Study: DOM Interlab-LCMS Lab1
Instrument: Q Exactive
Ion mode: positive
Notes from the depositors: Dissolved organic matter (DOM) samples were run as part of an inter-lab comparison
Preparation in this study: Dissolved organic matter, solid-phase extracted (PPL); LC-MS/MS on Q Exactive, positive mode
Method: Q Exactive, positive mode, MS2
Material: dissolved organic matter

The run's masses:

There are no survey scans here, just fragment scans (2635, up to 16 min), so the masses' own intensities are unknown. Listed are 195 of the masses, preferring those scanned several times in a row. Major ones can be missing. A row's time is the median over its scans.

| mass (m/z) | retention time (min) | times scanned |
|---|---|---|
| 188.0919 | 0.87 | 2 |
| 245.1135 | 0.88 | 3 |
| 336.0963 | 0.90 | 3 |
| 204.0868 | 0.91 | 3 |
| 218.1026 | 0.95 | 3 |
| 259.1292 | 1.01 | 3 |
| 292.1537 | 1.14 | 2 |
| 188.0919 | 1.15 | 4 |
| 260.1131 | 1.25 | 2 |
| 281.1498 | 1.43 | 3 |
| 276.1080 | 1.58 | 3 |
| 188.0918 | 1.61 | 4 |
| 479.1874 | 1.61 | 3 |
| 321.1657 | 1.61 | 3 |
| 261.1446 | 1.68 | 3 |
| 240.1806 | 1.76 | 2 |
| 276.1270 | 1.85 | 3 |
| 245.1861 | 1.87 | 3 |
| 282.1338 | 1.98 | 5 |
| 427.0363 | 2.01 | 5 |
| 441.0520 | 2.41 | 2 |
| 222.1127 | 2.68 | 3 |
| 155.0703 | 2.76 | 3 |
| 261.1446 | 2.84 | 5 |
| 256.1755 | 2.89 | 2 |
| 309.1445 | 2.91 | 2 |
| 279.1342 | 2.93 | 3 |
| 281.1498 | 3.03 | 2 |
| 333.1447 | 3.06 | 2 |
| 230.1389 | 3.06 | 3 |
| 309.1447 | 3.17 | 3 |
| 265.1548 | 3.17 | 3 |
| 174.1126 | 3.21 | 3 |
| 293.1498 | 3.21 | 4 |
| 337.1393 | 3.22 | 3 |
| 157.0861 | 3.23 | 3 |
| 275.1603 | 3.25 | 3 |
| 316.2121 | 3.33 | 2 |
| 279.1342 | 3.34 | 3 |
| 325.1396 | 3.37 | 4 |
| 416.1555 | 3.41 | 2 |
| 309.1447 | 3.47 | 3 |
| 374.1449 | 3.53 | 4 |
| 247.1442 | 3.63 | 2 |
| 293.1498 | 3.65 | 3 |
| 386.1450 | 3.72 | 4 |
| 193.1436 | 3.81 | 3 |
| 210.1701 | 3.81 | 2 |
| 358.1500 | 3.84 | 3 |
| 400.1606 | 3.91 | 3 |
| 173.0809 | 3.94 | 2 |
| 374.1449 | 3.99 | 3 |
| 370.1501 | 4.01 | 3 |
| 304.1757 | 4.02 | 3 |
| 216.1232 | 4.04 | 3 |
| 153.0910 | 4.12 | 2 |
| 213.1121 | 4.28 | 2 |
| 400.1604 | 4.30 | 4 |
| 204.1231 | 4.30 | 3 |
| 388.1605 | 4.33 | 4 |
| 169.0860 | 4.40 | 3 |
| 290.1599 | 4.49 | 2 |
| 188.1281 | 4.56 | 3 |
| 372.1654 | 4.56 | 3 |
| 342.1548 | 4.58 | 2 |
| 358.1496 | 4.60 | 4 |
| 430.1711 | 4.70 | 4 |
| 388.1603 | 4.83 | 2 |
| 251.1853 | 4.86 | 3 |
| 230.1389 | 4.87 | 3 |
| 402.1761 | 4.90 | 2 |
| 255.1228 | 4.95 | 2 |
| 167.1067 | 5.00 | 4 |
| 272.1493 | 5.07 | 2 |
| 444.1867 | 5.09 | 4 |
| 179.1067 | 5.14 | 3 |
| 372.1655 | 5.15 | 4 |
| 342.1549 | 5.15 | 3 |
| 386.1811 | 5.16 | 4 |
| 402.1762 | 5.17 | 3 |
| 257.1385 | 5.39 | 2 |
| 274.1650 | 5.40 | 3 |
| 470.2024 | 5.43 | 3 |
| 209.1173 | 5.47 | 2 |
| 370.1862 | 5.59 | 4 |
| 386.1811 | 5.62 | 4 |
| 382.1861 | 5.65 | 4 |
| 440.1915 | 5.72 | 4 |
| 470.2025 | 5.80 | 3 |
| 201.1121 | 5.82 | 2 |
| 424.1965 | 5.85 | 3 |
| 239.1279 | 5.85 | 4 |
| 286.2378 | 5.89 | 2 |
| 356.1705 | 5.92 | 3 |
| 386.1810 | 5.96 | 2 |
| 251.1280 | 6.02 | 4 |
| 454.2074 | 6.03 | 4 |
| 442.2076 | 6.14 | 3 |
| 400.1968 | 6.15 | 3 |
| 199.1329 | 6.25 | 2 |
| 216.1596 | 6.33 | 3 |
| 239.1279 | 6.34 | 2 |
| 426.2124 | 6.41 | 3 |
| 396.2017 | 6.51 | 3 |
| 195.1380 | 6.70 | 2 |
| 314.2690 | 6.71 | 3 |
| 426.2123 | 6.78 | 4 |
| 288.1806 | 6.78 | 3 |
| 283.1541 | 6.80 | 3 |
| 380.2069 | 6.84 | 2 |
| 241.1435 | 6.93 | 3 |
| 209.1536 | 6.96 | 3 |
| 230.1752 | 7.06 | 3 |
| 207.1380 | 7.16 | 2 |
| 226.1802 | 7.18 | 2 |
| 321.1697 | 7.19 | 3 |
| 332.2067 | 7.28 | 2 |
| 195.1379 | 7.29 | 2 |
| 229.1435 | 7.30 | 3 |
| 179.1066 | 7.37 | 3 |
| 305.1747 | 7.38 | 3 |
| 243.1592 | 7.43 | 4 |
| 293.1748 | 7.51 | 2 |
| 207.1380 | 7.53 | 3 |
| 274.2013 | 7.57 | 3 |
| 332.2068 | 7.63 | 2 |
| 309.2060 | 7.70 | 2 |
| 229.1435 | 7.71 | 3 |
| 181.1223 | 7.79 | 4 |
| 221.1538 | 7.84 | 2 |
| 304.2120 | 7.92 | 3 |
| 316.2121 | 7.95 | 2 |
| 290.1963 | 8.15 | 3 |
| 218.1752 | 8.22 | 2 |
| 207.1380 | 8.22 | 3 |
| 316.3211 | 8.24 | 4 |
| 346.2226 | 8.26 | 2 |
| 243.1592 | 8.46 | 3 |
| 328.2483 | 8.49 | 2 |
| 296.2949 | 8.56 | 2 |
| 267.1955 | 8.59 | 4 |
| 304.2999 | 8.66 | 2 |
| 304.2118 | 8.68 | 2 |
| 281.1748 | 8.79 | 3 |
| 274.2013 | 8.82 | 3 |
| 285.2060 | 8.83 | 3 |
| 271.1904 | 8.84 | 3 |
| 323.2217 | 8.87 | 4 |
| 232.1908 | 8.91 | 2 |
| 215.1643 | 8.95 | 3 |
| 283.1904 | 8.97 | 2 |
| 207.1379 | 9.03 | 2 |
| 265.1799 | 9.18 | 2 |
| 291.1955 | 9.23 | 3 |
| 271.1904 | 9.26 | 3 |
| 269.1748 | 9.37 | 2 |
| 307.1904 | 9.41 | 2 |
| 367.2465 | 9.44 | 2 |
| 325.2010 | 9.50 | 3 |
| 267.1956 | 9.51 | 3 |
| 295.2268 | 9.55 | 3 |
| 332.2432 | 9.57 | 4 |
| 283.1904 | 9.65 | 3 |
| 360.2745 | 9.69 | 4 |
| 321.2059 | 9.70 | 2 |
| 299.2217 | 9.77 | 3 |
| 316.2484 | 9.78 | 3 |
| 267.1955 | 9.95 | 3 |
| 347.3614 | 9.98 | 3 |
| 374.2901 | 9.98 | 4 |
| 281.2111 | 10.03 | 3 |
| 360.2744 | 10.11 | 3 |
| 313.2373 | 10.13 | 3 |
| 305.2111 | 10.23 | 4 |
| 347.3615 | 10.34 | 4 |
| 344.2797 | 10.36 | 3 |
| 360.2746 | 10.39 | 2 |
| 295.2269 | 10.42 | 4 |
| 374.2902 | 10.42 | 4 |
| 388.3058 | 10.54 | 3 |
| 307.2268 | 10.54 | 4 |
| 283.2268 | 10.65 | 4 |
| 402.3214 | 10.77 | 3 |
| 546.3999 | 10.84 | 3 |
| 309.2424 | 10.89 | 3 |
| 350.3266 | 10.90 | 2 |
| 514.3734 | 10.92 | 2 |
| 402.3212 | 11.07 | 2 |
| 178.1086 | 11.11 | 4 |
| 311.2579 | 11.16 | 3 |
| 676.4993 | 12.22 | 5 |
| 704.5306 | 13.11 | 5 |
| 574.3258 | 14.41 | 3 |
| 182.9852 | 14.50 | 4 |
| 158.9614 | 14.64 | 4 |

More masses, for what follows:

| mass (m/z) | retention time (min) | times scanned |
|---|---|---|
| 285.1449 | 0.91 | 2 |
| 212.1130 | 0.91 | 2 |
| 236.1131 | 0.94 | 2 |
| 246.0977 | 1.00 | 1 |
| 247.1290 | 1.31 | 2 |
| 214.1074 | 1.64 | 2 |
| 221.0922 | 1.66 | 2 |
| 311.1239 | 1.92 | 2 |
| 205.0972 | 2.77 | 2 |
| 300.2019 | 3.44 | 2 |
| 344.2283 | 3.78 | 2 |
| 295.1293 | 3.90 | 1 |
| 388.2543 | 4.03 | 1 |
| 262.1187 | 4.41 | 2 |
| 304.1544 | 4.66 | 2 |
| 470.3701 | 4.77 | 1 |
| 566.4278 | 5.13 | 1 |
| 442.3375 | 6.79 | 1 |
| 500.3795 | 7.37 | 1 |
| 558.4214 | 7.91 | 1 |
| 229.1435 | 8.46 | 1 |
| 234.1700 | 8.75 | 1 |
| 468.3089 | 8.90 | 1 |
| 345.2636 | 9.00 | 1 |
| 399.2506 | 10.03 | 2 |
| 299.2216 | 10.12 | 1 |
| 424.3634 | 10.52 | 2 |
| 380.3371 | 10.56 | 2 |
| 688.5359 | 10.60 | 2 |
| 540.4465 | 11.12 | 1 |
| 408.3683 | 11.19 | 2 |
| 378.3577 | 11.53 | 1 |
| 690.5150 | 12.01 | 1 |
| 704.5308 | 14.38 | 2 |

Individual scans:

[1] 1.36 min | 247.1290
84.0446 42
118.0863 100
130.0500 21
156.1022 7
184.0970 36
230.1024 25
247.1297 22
[M+H]+ of C10H18N2O5, probably gamma-glutamylvaline, CC(C)C(NC(=O)CCC(N)C(=O)O)C(=O)O.
Possible structures for C10H18N2O5 [M+H]+ (probability): gamma-glutamylvaline, CC(C)C(NC(=O)CCC(N)C(=O)O)C(=O)O, p=72%; 2-amino-5-[[(1S)-1-carboxybutyl]amino]-5-oxopentanoic acid, CCCC(NC(=O)CCC(N)C(=O)O)C(=O)O, p=8%; something else, p=20%
Assigned peaks: m/z 84.0446 C4H6NO+ loss of C6H13NO4; m/z 118.0863 C5H12NO2+ (*NC(C(=O)O)C(C)C); m/z 130.0500 C5H8NO3+ (*C(=O)CCC(N)C(=O)O); m/z 156.1022 C8H14NO2+ loss of C2H5NO3; m/z 184.0970 C9H14NO3+ loss of CH5NO2; m/z 230.1024 C10H16NO5+ loss of NH3; m/z 247.1297 C10H19N2O5+ precursor

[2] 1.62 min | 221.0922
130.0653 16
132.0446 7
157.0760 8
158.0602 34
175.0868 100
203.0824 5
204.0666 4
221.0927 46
[M+H]+ of C11H12N2O3; best candidate, uncertain: Oxindolylalanine, NC(CC1C(=O)Nc2ccccc21)C(=O)O.
Possible structures for C11H12N2O3 [M+H]+ (probability): Oxindolylalanine, NC(CC1C(=O)Nc2ccccc21)C(=O)O, p=64%; O=C(O)C1CC2c3ccccc3NOC2N1, p=4%; 2-(3-amino-2-oxo-3,4-dihydro-1H-quinolin-4-yl)acetic acid, NC1C(=O)Nc2ccccc2C1CC(=O)O, p=4%; O=C(O)C1CC2(O)c3ccccc3NC2N1, p=3%; something else, p=25%
Assigned peaks: m/z 130.0653 C9H8N+ loss of C2H5NO3; m/z 132.0446 C8H6NO+ loss of C3H7NO2; m/z 157.0760 C10H9N2+ loss of CH2O2 + H2O; m/z 158.0602 C10H8NO+ loss of CH5NO2; m/z 175.0868 C10H11N2O+ loss of CH2O2; m/z 203.0824 C11H11N2O2+ loss of H2O; m/z 204.0666 C11H10NO3+ loss of NH3; m/z 221.0927 C11H13N2O3+ precursor

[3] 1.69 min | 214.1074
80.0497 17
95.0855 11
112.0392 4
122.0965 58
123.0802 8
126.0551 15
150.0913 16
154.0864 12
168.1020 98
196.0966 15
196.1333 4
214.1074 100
[M+H]+ of kainic acid (C10H15NO4); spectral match. C=C(C)C1CNC(C(=O)O)C1CC(=O)O.
Assigned peaks: m/z 80.0497 C5H6N+ loss of C5H10O4; m/z 95.0855 C7H11+ loss of C3H5NO4; m/z 112.0392 C5H6NO2+ loss of C5H10O2; m/z 122.0965 C8H12N+ loss of C2H4O4; m/z 123.0802 C8H11O+ loss of C2H5NO3; m/z 126.0551 C6H8NO2+ loss of C4H8O2; m/z 150.0913 C9H12NO+ loss of CH2O2 + H2O; m/z 154.0864 C8H12NO2+ (*C1C(C(=C)C)CNC1C(=O)O); m/z 168.1020 C9H14NO2+ loss of CH2O2; m/z 196.0966 C10H14NO3+ loss of H2O; m/z 214.1074 C10H16NO4+ precursor

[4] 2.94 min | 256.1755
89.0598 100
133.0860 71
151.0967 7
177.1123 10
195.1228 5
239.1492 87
[M+NH4]+ of C10H22O6: pentaethylene glycol, OCCOCCOCCOCCOCCO.
Possible structures for C10H22O6 [M+NH4]+ (probability): pentaethylene glycol, OCCOCCOCCOCCOCCO, p=91%; something else, p=9%
Assigned peaks: m/z 89.0598 C4H9O2+ (*CCOCCO); m/z 133.0860 C6H13O3+ (*CCOCCOCCO); m/z 151.0967 C6H15O4+ (*OCCOCCOCCO); m/z 177.1123 C8H17O4+ (*CCOCCOCCOCCO); m/z 195.1228 C8H19O5+ (*OCCOCCOCCOCCO); m/z 239.1492 C10H23O6+ loss of NH3

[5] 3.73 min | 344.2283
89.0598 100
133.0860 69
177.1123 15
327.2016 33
[M+NH4]+ of C14H30O8: heptaethylene glycol, OCCOCCOCCOCCOCCOCCOCCO.
Possible structures for C14H30O8 [M+NH4]+ (probability): heptaethylene glycol, OCCOCCOCCOCCOCCOCCOCCO, p=96%; something else, p=4%
Assigned peaks: m/z 89.0598 C4H9O2+ (*CCOCCO); m/z 133.0860 C6H13O3+ (*CCOCCOCCO); m/z 177.1123 C8H17O4+ (*CCOCCOCCOCCO); m/z 327.2016 C14H31O8+ loss of NH3

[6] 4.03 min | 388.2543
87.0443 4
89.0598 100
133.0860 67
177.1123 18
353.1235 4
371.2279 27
[M+NH4]+ of C16H34O9, probably Octaethylene glycol, OCCOCCOCCOCCOCCOCCOCCOCCO.
Possible structures for C16H34O9 [M+NH4]+ (probability): Octaethylene glycol, OCCOCCOCCOCCOCCOCCOCCOCCO, p=90%; something else, p=10%
Assigned peaks: m/z 87.0443 C4H7O2+; m/z 89.0598 C4H9O2+ (*CCOCCO); m/z 133.0860 C6H13O3+ (*CCOCCOCCO); m/z 177.1123 C8H17O4+ (*CCOCCOCCOCCO); m/z 371.2279 C16H35O9+ loss of NH3

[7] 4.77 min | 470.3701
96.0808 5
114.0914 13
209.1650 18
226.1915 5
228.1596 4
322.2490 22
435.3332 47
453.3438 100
[M+NH4]+ of C24H44N4O4; best candidate, uncertain: O=C1CCCCCNC(=O)CCCCCNC(=O)CCCCCNC(=O)CCCCCN1.
Possible structures for C24H44N4O4 [M+NH4]+ (probability): O=C1CCCCCNC(=O)CCCCCNC(=O)CCCCCNC(=O)CCCCCN1, p=63%; something else, p=37%
Assigned peaks: m/z 96.0808 C6H10N+; m/z 114.0914 C6H12NO+; m/z 209.1650 C12H21N2O+; m/z 226.1915 C12H24N3O+; m/z 228.1596 C12H22NO3+; m/z 322.2490 C18H32N3O2+ loss of C6H16N2O2; m/z 435.3332 C24H43N4O3+ loss of H2O + NH3; m/z 453.3438 C24H45N4O4+ loss of NH3

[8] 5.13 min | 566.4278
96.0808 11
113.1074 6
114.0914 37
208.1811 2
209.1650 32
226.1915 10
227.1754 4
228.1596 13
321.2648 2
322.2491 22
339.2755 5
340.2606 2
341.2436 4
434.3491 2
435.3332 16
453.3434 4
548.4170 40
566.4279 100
[M+H]+ of C30H55N5O5; best candidate, uncertain: O=C1CCCCCNC(=O)CCCCCNC(=O)CCCCCNC(=O)CCCCCNC(=O)CCCCCN1.
Possible structures for C30H55N5O5 [M+H]+ (probability): O=C1CCCCCNC(=O)CCCCCNC(=O)CCCCCNC(=O)CCCCCNC(=O)CCCCCN1, p=58%; something else, p=42%
Assigned peaks: m/z 96.0808 C6H10N+; m/z 113.1074 C6H13N2+; m/z 114.0914 C6H12NO+; m/z 208.1811 C12H22N3+; m/z 209.1650 C12H21N2O+; m/z 226.1915 C12H24N3O+; m/z 227.1754 C12H23N2O2+; m/z 228.1596 C12H22NO3+; m/z 322.2491 C18H32N3O2+; m/z 339.2755 C18H35N4O2+; m/z 340.2606 C18H34N3O3+; m/z 341.2436 C18H33N2O4+; m/z 434.3491 C24H44N5O2+ loss of C6H12O3; m/z 435.3332 C24H43N4O3+ loss of C6H13NO2; m/z 453.3434 C24H45N4O4+ loss of C6H11NO; m/z 548.4170 C30H54N5O4+ loss of H2O; m/z 566.4279 C30H56N5O5+ precursor

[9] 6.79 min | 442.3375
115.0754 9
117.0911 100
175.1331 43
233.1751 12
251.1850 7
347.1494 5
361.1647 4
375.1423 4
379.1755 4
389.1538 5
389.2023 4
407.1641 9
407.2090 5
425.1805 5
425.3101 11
[M+NH4]+ of C21H44O8, probably PPG (7), CC(O)COC(C)COC(C)COC(C)COC(C)COC(C)COC(C)CO.
Possible structures for C21H44O8 [M+NH4]+ (probability): PPG (7), CC(O)COC(C)COC(C)COC(C)COC(C)COC(C)COC(C)CO, p=72%; CC(O)COCC(C)OCC(C)OCC(C)OCC(C)OCC(C)OCC(C)O, p=4%; something else, p=24%
Assigned peaks: m/z 115.0754 C6H11O2+; m/z 117.0911 C6H13O2+; m/z 175.1331 C9H19O3+; m/z 233.1751 C12H25O4+; m/z 251.1850 C12H27O5+ loss of C9H21NO3; m/z 425.3101 C21H45O8+ loss of NH3

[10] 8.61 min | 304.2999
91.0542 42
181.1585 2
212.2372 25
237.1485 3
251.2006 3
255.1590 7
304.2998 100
[M]+ of C21H38N: Benzododecinium, CCCCCCCCCCCC[N+](C)(C)Cc1ccccc1, or an isomer much like it. Likely class: Benzene and substituted derivatives.
Assigned peaks: m/z 91.0542 C7H7+; m/z 212.2372 C14H30N+ loss of C7H8; m/z 304.2998 C21H38N+ precursor

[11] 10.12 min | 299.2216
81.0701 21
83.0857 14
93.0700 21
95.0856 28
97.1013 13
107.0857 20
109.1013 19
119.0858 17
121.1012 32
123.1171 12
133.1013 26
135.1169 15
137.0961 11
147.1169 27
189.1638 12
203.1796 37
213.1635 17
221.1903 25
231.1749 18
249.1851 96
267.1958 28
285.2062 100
A weak lead: FA 16:2;O2 methyl ester, C17H30O4, [M+H]+.
Assigned peaks: m/z 81.0701 C6H9+; m/z 83.0857 C6H11+; m/z 93.0700 C7H9+; m/z 95.0856 C7H11+; m/z 97.1013 C7H13+; m/z 107.0857 C8H11+ loss of C9H20O4; m/z 109.1013 C8H13+ loss of C9H18O4; m/z 119.0858 C9H11+; m/z 123.1171 C9H15+ loss of C8H16O4; m/z 133.1013 C10H13+; m/z 135.1169 C10H15+ loss of C7H16O4; m/z 137.0961 C9H13O+ loss of C8H18O3; m/z 147.1169 C11H15+; m/z 189.1638 C14H21+; m/z 203.1796 C15H23+; m/z 213.1635 C16H21+; m/z 221.1903 C15H25O+ loss of C2H6O3; m/z 231.1749 C16H23O+; m/z 249.1851 C16H25O2+; m/z 267.1958 C16H27O3+ loss of CH4O; m/z 285.2062 C16H29O4+ loss of CH2

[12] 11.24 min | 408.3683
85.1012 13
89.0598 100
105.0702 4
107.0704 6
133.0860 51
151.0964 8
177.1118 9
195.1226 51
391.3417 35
Tentatively 2-[2-[2-(2-tetradecoxyethoxy)ethoxy]ethoxy]ethanol, CCCCCCCCCCCCCCOCCOCCOCCOCCO or a related isomer (C22H46O5, [M+NH4]+). Likely class: Organooxygen compounds.
Assigned peaks: m/z 85.1012 C6H13+; m/z 105.0702 C8H9+; m/z 107.0704 C4H11O3+; m/z 151.0964 C6H15O4+; m/z 195.1226 C8H19O5+; m/z 391.3417 C22H47O5+ loss of NH3

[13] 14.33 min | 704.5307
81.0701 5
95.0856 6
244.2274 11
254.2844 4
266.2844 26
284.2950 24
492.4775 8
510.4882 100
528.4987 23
Tentatively Alpha-Galactouronosylceramide II, CCCCCCCCCCCCCCCC(O)C(COC1OC(C(=O)O)C(O)C(O)C1O)NC(=O)C(O)CCCCCCCCCCCC or a related isomer (C38H73NO10, [M+H]+).
Possible structures for C38H73NO10 [M+H]+ (probability): Alpha-Galactouronosylceramide II, CCCCCCCCCCCCCCCC(O)C(COC1OC(C(=O)O)C(O)C(O)C1O)NC(=O)C(O)CCCCCCCCCCCC, p=40%; something else, p=60%
Assigned peaks: m/z 81.0701 C6H9+; m/z 95.0856 C7H11+; m/z 244.2274 C14H30NO2+; m/z 254.2844 C17H36N+; m/z 266.2844 C18H36N+; m/z 284.2950 C18H38NO+; m/z 492.4775 C32H62NO2+; m/z 510.4882 C32H64NO3+ loss of C6H10O7; m/z 528.4987 C32H66NO4+ loss of C6H8O6

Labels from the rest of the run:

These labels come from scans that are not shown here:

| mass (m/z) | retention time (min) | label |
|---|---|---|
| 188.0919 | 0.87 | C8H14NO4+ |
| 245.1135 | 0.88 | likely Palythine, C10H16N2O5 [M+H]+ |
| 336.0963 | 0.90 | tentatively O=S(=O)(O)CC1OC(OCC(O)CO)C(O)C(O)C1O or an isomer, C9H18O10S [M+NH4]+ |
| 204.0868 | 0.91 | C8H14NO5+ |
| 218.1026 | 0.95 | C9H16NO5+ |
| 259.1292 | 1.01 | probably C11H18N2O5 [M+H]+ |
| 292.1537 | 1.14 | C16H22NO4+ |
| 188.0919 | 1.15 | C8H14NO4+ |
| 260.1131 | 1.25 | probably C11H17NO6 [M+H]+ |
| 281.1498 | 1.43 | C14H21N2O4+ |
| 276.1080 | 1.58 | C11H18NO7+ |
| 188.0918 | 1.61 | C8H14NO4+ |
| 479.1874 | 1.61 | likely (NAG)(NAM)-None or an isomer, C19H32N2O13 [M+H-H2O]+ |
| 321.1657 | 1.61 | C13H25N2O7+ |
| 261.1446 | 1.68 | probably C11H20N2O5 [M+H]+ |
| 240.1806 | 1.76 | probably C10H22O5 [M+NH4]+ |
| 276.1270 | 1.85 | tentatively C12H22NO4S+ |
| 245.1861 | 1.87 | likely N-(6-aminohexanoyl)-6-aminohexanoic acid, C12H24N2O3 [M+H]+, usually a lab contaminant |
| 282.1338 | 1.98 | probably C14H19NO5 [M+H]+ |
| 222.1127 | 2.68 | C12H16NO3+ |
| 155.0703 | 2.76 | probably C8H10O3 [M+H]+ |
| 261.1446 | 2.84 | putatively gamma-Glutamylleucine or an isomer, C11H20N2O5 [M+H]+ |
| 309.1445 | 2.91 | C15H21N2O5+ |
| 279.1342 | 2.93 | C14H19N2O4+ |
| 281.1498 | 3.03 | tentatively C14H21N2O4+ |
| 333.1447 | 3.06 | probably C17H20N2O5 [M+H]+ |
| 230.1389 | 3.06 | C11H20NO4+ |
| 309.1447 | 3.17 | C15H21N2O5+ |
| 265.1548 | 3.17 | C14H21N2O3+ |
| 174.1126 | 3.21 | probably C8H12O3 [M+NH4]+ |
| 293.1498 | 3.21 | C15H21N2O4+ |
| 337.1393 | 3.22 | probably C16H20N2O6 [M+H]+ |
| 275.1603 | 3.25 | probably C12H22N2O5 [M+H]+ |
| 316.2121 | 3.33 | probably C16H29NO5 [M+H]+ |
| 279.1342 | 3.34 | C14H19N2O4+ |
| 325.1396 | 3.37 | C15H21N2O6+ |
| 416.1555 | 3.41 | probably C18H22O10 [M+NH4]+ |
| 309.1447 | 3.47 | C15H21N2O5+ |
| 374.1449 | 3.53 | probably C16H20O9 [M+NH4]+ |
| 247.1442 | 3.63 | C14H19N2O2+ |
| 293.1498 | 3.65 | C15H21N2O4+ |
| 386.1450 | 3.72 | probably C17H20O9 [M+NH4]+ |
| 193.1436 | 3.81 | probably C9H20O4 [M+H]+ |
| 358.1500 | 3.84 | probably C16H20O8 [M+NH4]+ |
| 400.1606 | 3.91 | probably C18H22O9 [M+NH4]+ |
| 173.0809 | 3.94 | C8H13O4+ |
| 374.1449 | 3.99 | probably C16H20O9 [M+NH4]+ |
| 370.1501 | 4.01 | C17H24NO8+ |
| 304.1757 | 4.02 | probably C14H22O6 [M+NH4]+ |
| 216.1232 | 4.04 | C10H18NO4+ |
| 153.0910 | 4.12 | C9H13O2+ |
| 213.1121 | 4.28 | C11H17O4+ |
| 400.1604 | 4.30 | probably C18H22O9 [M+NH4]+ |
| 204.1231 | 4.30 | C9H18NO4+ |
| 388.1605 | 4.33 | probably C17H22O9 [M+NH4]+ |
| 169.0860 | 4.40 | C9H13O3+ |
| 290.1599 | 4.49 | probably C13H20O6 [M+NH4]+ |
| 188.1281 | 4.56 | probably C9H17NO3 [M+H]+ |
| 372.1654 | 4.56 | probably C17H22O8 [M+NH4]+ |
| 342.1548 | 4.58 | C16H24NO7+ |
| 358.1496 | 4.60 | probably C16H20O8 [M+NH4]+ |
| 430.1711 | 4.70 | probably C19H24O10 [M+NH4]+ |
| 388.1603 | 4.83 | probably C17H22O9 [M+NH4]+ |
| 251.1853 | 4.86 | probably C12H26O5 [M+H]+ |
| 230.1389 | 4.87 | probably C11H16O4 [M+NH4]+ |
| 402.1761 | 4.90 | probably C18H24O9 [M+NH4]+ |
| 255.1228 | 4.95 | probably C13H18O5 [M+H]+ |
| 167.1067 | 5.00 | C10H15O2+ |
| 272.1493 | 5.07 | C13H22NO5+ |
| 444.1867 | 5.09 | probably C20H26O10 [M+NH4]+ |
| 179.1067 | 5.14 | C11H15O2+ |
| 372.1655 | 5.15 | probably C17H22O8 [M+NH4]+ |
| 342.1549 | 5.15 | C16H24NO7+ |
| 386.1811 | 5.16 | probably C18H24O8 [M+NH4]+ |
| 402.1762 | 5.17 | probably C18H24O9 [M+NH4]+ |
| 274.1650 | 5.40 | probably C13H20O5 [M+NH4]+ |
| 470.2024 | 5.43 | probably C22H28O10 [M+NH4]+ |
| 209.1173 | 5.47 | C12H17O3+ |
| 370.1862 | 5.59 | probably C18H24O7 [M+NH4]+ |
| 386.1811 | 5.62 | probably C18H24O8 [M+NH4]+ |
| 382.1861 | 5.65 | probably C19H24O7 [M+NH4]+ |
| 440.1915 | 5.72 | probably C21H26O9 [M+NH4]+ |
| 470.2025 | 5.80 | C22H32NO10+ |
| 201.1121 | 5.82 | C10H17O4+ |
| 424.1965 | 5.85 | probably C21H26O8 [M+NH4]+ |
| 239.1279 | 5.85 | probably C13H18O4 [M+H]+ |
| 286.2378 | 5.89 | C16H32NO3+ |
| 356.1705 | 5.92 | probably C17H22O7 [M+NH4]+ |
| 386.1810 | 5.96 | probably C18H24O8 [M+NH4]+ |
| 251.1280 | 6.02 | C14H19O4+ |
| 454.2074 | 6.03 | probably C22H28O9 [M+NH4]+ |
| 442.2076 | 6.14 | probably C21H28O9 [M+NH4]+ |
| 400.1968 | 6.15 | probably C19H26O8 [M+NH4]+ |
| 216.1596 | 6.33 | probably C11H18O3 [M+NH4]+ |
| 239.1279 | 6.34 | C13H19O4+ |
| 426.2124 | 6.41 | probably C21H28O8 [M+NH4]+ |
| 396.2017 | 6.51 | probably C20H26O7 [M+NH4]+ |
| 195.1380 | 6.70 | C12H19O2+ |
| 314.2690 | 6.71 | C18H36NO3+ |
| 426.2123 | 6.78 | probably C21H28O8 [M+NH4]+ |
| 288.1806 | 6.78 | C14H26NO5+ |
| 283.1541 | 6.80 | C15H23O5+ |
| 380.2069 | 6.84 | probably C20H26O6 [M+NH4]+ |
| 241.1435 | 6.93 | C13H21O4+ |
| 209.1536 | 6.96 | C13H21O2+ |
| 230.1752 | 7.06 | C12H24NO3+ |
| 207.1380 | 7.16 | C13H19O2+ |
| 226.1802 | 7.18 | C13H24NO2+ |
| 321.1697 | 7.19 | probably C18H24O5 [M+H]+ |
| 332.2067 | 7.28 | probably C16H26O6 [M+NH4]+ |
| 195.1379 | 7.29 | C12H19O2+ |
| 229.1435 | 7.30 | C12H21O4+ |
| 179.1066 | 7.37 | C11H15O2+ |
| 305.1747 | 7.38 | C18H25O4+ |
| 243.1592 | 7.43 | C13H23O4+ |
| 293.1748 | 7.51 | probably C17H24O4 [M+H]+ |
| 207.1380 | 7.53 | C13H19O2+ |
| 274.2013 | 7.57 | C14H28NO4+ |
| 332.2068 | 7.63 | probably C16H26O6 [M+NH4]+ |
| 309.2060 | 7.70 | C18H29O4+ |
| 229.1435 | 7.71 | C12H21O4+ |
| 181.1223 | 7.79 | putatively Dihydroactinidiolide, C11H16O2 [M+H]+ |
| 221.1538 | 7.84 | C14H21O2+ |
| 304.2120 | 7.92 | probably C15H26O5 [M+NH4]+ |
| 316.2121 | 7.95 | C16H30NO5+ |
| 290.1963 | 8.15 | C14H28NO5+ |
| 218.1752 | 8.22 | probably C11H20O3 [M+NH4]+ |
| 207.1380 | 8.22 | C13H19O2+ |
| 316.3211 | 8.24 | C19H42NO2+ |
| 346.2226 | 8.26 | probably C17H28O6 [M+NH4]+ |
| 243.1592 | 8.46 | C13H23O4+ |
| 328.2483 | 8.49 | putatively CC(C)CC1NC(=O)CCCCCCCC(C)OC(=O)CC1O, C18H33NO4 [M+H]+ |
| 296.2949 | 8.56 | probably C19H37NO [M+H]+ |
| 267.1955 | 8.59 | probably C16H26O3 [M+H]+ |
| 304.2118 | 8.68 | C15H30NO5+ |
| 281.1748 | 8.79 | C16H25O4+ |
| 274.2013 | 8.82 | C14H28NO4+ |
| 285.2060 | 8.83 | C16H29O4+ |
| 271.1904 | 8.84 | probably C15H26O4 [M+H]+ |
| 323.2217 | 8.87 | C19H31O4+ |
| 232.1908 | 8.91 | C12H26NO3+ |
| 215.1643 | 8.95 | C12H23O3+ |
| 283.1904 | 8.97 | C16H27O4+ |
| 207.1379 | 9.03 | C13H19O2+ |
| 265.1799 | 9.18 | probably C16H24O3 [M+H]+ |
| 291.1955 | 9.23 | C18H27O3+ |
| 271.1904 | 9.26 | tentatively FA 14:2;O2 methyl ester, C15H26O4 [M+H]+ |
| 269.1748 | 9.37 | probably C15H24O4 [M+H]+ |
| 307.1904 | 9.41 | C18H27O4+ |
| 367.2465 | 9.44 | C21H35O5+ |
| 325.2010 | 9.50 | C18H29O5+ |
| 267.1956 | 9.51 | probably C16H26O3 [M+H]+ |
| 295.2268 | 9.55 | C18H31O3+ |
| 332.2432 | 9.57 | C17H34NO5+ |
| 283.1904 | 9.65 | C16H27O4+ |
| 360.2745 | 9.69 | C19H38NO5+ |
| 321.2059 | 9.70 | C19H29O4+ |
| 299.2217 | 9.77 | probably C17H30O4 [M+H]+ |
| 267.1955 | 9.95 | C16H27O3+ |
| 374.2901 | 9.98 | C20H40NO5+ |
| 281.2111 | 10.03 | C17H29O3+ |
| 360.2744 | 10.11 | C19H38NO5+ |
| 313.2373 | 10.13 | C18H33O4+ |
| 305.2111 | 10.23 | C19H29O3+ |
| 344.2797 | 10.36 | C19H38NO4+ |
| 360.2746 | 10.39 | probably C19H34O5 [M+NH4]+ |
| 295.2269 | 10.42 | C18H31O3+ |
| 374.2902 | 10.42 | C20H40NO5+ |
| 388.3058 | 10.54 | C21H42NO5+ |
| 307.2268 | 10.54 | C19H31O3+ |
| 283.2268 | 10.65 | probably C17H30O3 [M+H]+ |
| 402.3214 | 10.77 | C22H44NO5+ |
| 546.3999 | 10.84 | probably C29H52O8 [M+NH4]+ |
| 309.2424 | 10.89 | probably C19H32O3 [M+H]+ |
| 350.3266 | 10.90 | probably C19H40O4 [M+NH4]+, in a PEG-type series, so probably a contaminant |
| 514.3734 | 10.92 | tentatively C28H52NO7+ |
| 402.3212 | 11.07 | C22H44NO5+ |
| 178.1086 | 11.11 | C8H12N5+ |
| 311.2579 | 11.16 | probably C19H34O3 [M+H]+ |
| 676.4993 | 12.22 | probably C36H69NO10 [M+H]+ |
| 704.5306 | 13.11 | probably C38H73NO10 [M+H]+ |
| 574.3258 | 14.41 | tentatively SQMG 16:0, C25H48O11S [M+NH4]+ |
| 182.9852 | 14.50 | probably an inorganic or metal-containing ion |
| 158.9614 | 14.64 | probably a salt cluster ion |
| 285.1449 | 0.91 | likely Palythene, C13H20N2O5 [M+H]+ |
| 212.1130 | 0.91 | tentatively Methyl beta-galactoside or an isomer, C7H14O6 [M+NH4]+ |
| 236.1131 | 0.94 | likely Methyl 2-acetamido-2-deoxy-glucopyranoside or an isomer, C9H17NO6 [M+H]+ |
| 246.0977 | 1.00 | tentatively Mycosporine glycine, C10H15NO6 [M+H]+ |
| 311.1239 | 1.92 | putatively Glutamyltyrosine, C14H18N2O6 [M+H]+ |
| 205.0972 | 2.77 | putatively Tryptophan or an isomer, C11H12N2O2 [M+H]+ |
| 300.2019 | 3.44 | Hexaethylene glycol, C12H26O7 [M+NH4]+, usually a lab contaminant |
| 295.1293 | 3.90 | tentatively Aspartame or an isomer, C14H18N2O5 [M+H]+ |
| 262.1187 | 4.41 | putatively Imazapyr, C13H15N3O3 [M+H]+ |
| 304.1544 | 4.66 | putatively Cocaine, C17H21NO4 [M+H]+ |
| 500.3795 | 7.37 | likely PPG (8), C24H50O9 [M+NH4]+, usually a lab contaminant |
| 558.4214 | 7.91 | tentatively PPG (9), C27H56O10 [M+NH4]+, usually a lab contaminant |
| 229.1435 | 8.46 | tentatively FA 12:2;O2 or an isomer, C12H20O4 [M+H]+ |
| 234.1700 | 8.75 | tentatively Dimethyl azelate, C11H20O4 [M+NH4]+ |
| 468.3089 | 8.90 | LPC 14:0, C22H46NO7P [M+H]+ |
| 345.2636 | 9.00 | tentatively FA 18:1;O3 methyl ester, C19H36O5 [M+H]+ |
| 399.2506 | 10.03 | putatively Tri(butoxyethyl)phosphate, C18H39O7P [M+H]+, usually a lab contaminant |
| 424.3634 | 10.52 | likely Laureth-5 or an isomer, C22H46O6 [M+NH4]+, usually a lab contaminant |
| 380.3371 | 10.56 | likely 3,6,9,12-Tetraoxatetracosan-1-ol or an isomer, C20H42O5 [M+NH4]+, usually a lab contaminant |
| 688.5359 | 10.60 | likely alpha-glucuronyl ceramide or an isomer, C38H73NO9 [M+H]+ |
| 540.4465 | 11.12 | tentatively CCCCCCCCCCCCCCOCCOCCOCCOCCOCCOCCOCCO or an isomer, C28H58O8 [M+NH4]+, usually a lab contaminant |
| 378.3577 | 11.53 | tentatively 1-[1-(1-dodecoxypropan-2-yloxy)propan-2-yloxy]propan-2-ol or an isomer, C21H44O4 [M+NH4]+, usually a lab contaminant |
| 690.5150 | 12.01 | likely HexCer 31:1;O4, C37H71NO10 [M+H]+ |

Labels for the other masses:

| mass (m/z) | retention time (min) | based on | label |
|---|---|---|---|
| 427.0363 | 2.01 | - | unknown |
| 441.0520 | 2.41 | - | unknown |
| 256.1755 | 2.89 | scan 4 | pentaethylene glycol, C10H22O6 [M+NH4]+, usually a lab contaminant |
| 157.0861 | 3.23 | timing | probably [M+H]+ of the molecule that gives 174.1126 (C8H12O3) |
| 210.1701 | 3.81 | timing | probably [M+NH4]+ of the molecule that gives 193.1436 (C9H20O4) |
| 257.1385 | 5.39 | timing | probably [M+H]+ of the molecule that gives 274.1650 (C13H20O5) |
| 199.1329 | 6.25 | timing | probably [M+H]+ of the molecule that gives 216.1596 (C11H18O3) |
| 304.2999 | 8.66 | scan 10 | Benzododecinium or an isomer, C21H38N [M]+, usually a lab contaminant |
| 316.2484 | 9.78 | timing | probably [M+NH4]+ of the molecule that gives 299.2217 (C17H30O4) |
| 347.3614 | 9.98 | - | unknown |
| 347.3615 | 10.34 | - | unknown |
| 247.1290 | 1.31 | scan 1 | likely gamma-glutamylvaline, C10H18N2O5 [M+H]+ |
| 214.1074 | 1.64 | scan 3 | putatively kainic acid, C10H15NO4 [M+H]+ |
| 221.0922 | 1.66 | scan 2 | tentatively Oxindolylalanine, C11H12N2O3 [M+H]+ |
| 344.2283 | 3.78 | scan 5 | heptaethylene glycol, C14H30O8 [M+NH4]+, usually a lab contaminant |
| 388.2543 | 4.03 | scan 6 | likely Octaethylene glycol, C16H34O9 [M+NH4]+, usually a lab contaminant |
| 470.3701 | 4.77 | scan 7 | tentatively O=C1CCCCCNC(=O)CCCCCNC(=O)CCCCCNC(=O)CCCCCN1, C24H44N4O4 [M+NH4]+, usually a lab contaminant |
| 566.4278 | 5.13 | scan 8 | tentatively O=C1CCCCCNC(=O)CCCCCNC(=O)CCCCCNC(=O)CCCCCNC(=O)CCCCCN1, C30H55N5O5 [M+H]+, usually a lab contaminant |
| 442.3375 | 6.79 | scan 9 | likely PPG (7), C21H44O8 [M+NH4]+, usually a lab contaminant |
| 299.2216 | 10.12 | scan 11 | tentatively FA 16:2;O2 methyl ester, C17H30O4 [M+H]+ |
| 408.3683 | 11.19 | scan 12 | tentatively 2-[2-[2-(2-tetradecoxyethoxy)ethoxy]ethoxy]ethanol or an isomer, C22H46O5 [M+NH4]+, usually a lab contaminant |
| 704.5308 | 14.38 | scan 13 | tentatively Alpha-Galactouronosylceramide II or an isomer, C38H73NO10 [M+H]+ |

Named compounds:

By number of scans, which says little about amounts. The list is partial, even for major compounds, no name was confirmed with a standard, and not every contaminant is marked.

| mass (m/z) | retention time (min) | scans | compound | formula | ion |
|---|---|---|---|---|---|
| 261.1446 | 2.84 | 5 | putatively gamma-Glutamylleucine or an isomer | C11H20N2O5 | [M+H]+ |
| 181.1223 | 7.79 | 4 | putatively Dihydroactinidiolide | C11H16O2 | [M+H]+ |
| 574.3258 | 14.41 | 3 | tentatively SQMG 16:0 | C25H48O11S | [M+NH4]+ |
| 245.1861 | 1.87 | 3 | likely N-(6-aminohexanoyl)-6-aminohexanoic acid, usually a lab contaminant | C12H24N2O3 | [M+H]+ |
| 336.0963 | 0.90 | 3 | tentatively O=S(=O)(O)CC1OC(OCC(O)CO)C(O)C(O)C1O or an isomer | C9H18O10S | [M+NH4]+ |
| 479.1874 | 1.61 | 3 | likely (NAG)(NAM)-None or an isomer | C19H32N2O13 | [M+H-H2O]+ |
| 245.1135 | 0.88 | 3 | likely Palythine | C10H16N2O5 | [M+H]+ |
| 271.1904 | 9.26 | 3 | tentatively FA 14:2;O2 methyl ester | C15H26O4 | [M+H]+ |
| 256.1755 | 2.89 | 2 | pentaethylene glycol, usually a lab contaminant | C10H22O6 | [M+NH4]+ |
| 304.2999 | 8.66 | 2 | Benzododecinium or an isomer, usually a lab contaminant | C21H38N | [M]+ |
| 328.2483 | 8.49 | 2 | putatively CC(C)CC1NC(=O)CCCCCCCC(C)OC(=O)CC1O | C18H33NO4 | [M+H]+ |
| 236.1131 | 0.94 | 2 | likely Methyl 2-acetamido-2-deoxy-glucopyranoside or an isomer | C9H17NO6 | [M+H]+ |
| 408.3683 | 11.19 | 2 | tentatively 2-[2-[2-(2-tetradecoxyethoxy)ethoxy]ethoxy]ethanol or an isomer, usually a lab contaminant | C22H46O5 | [M+NH4]+ |
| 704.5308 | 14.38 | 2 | tentatively Alpha-Galactouronosylceramide II or an isomer | C38H73NO10 | [M+H]+ |
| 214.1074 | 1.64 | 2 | putatively kainic acid | C10H15NO4 | [M+H]+ |
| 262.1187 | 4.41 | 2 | putatively Imazapyr | C13H15N3O3 | [M+H]+ |
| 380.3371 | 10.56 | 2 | likely 3,6,9,12-Tetraoxatetracosan-1-ol or an isomer, usually a lab contaminant | C20H42O5 | [M+NH4]+ |
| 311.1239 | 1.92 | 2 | putatively Glutamyltyrosine | C14H18N2O6 | [M+H]+ |
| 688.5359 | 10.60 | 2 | likely alpha-glucuronyl ceramide or an isomer | C38H73NO9 | [M+H]+ |
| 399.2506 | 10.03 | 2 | putatively Tri(butoxyethyl)phosphate, usually a lab contaminant | C18H39O7P | [M+H]+ |
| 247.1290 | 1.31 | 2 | likely gamma-glutamylvaline | C10H18N2O5 | [M+H]+ |
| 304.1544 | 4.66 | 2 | putatively Cocaine | C17H21NO4 | [M+H]+ |
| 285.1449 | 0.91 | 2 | likely Palythene | C13H20N2O5 | [M+H]+ |
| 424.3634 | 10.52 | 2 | likely Laureth-5 or an isomer, usually a lab contaminant | C22H46O6 | [M+NH4]+ |
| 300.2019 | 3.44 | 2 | Hexaethylene glycol, usually a lab contaminant | C12H26O7 | [M+NH4]+ |
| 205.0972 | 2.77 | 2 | putatively Tryptophan or an isomer | C11H12N2O2 | [M+H]+ |
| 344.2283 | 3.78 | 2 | heptaethylene glycol, usually a lab contaminant | C14H30O8 | [M+NH4]+ |
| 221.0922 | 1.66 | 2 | tentatively Oxindolylalanine | C11H12N2O3 | [M+H]+ |
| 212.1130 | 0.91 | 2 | tentatively Methyl beta-galactoside or an isomer | C7H14O6 | [M+NH4]+ |
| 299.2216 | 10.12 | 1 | tentatively FA 16:2;O2 methyl ester | C17H30O4 | [M+H]+ |
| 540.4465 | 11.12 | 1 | tentatively CCCCCCCCCCCCCCOCCOCCOCCOCCOCCOCCOCCO or an isomer, usually a lab contaminant | C28H58O8 | [M+NH4]+ |
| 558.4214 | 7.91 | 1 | tentatively PPG (9), usually a lab contaminant | C27H56O10 | [M+NH4]+ |
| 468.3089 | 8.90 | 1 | LPC 14:0 | C22H46NO7P | [M+H]+ |
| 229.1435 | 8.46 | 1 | tentatively FA 12:2;O2 or an isomer | C12H20O4 | [M+H]+ |
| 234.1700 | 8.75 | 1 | tentatively Dimethyl azelate | C11H20O4 | [M+NH4]+ |
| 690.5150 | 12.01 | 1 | likely HexCer 31:1;O4 | C37H71NO10 | [M+H]+ |
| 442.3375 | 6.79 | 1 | likely PPG (7), usually a lab contaminant | C21H44O8 | [M+NH4]+ |
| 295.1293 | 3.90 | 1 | tentatively Aspartame or an isomer | C14H18N2O5 | [M+H]+ |
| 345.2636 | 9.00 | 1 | tentatively FA 18:1;O3 methyl ester | C19H36O5 | [M+H]+ |
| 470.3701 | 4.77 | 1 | tentatively O=C1CCCCCNC(=O)CCCCCNC(=O)CCCCCNC(=O)CCCCCN1, usually a lab contaminant | C24H44N4O4 | [M+NH4]+ |
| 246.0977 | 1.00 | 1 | tentatively Mycosporine glycine | C10H15NO6 | [M+H]+ |
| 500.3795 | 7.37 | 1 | likely PPG (8), usually a lab contaminant | C24H50O9 | [M+NH4]+ |
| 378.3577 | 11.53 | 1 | tentatively 1-[1-(1-dodecoxypropan-2-yloxy)propan-2-yloxy]propan-2-ol or an isomer, usually a lab contaminant | C21H44O4 | [M+NH4]+ |
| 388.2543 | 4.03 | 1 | likely Octaethylene glycol, usually a lab contaminant | C16H34O9 | [M+NH4]+ |
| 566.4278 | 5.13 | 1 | tentatively O=C1CCCCCNC(=O)CCCCCNC(=O)CCCCCNC(=O)CCCCCNC(=O)CCCCCN1, usually a lab contaminant | C30H55N5O5 | [M+H]+ |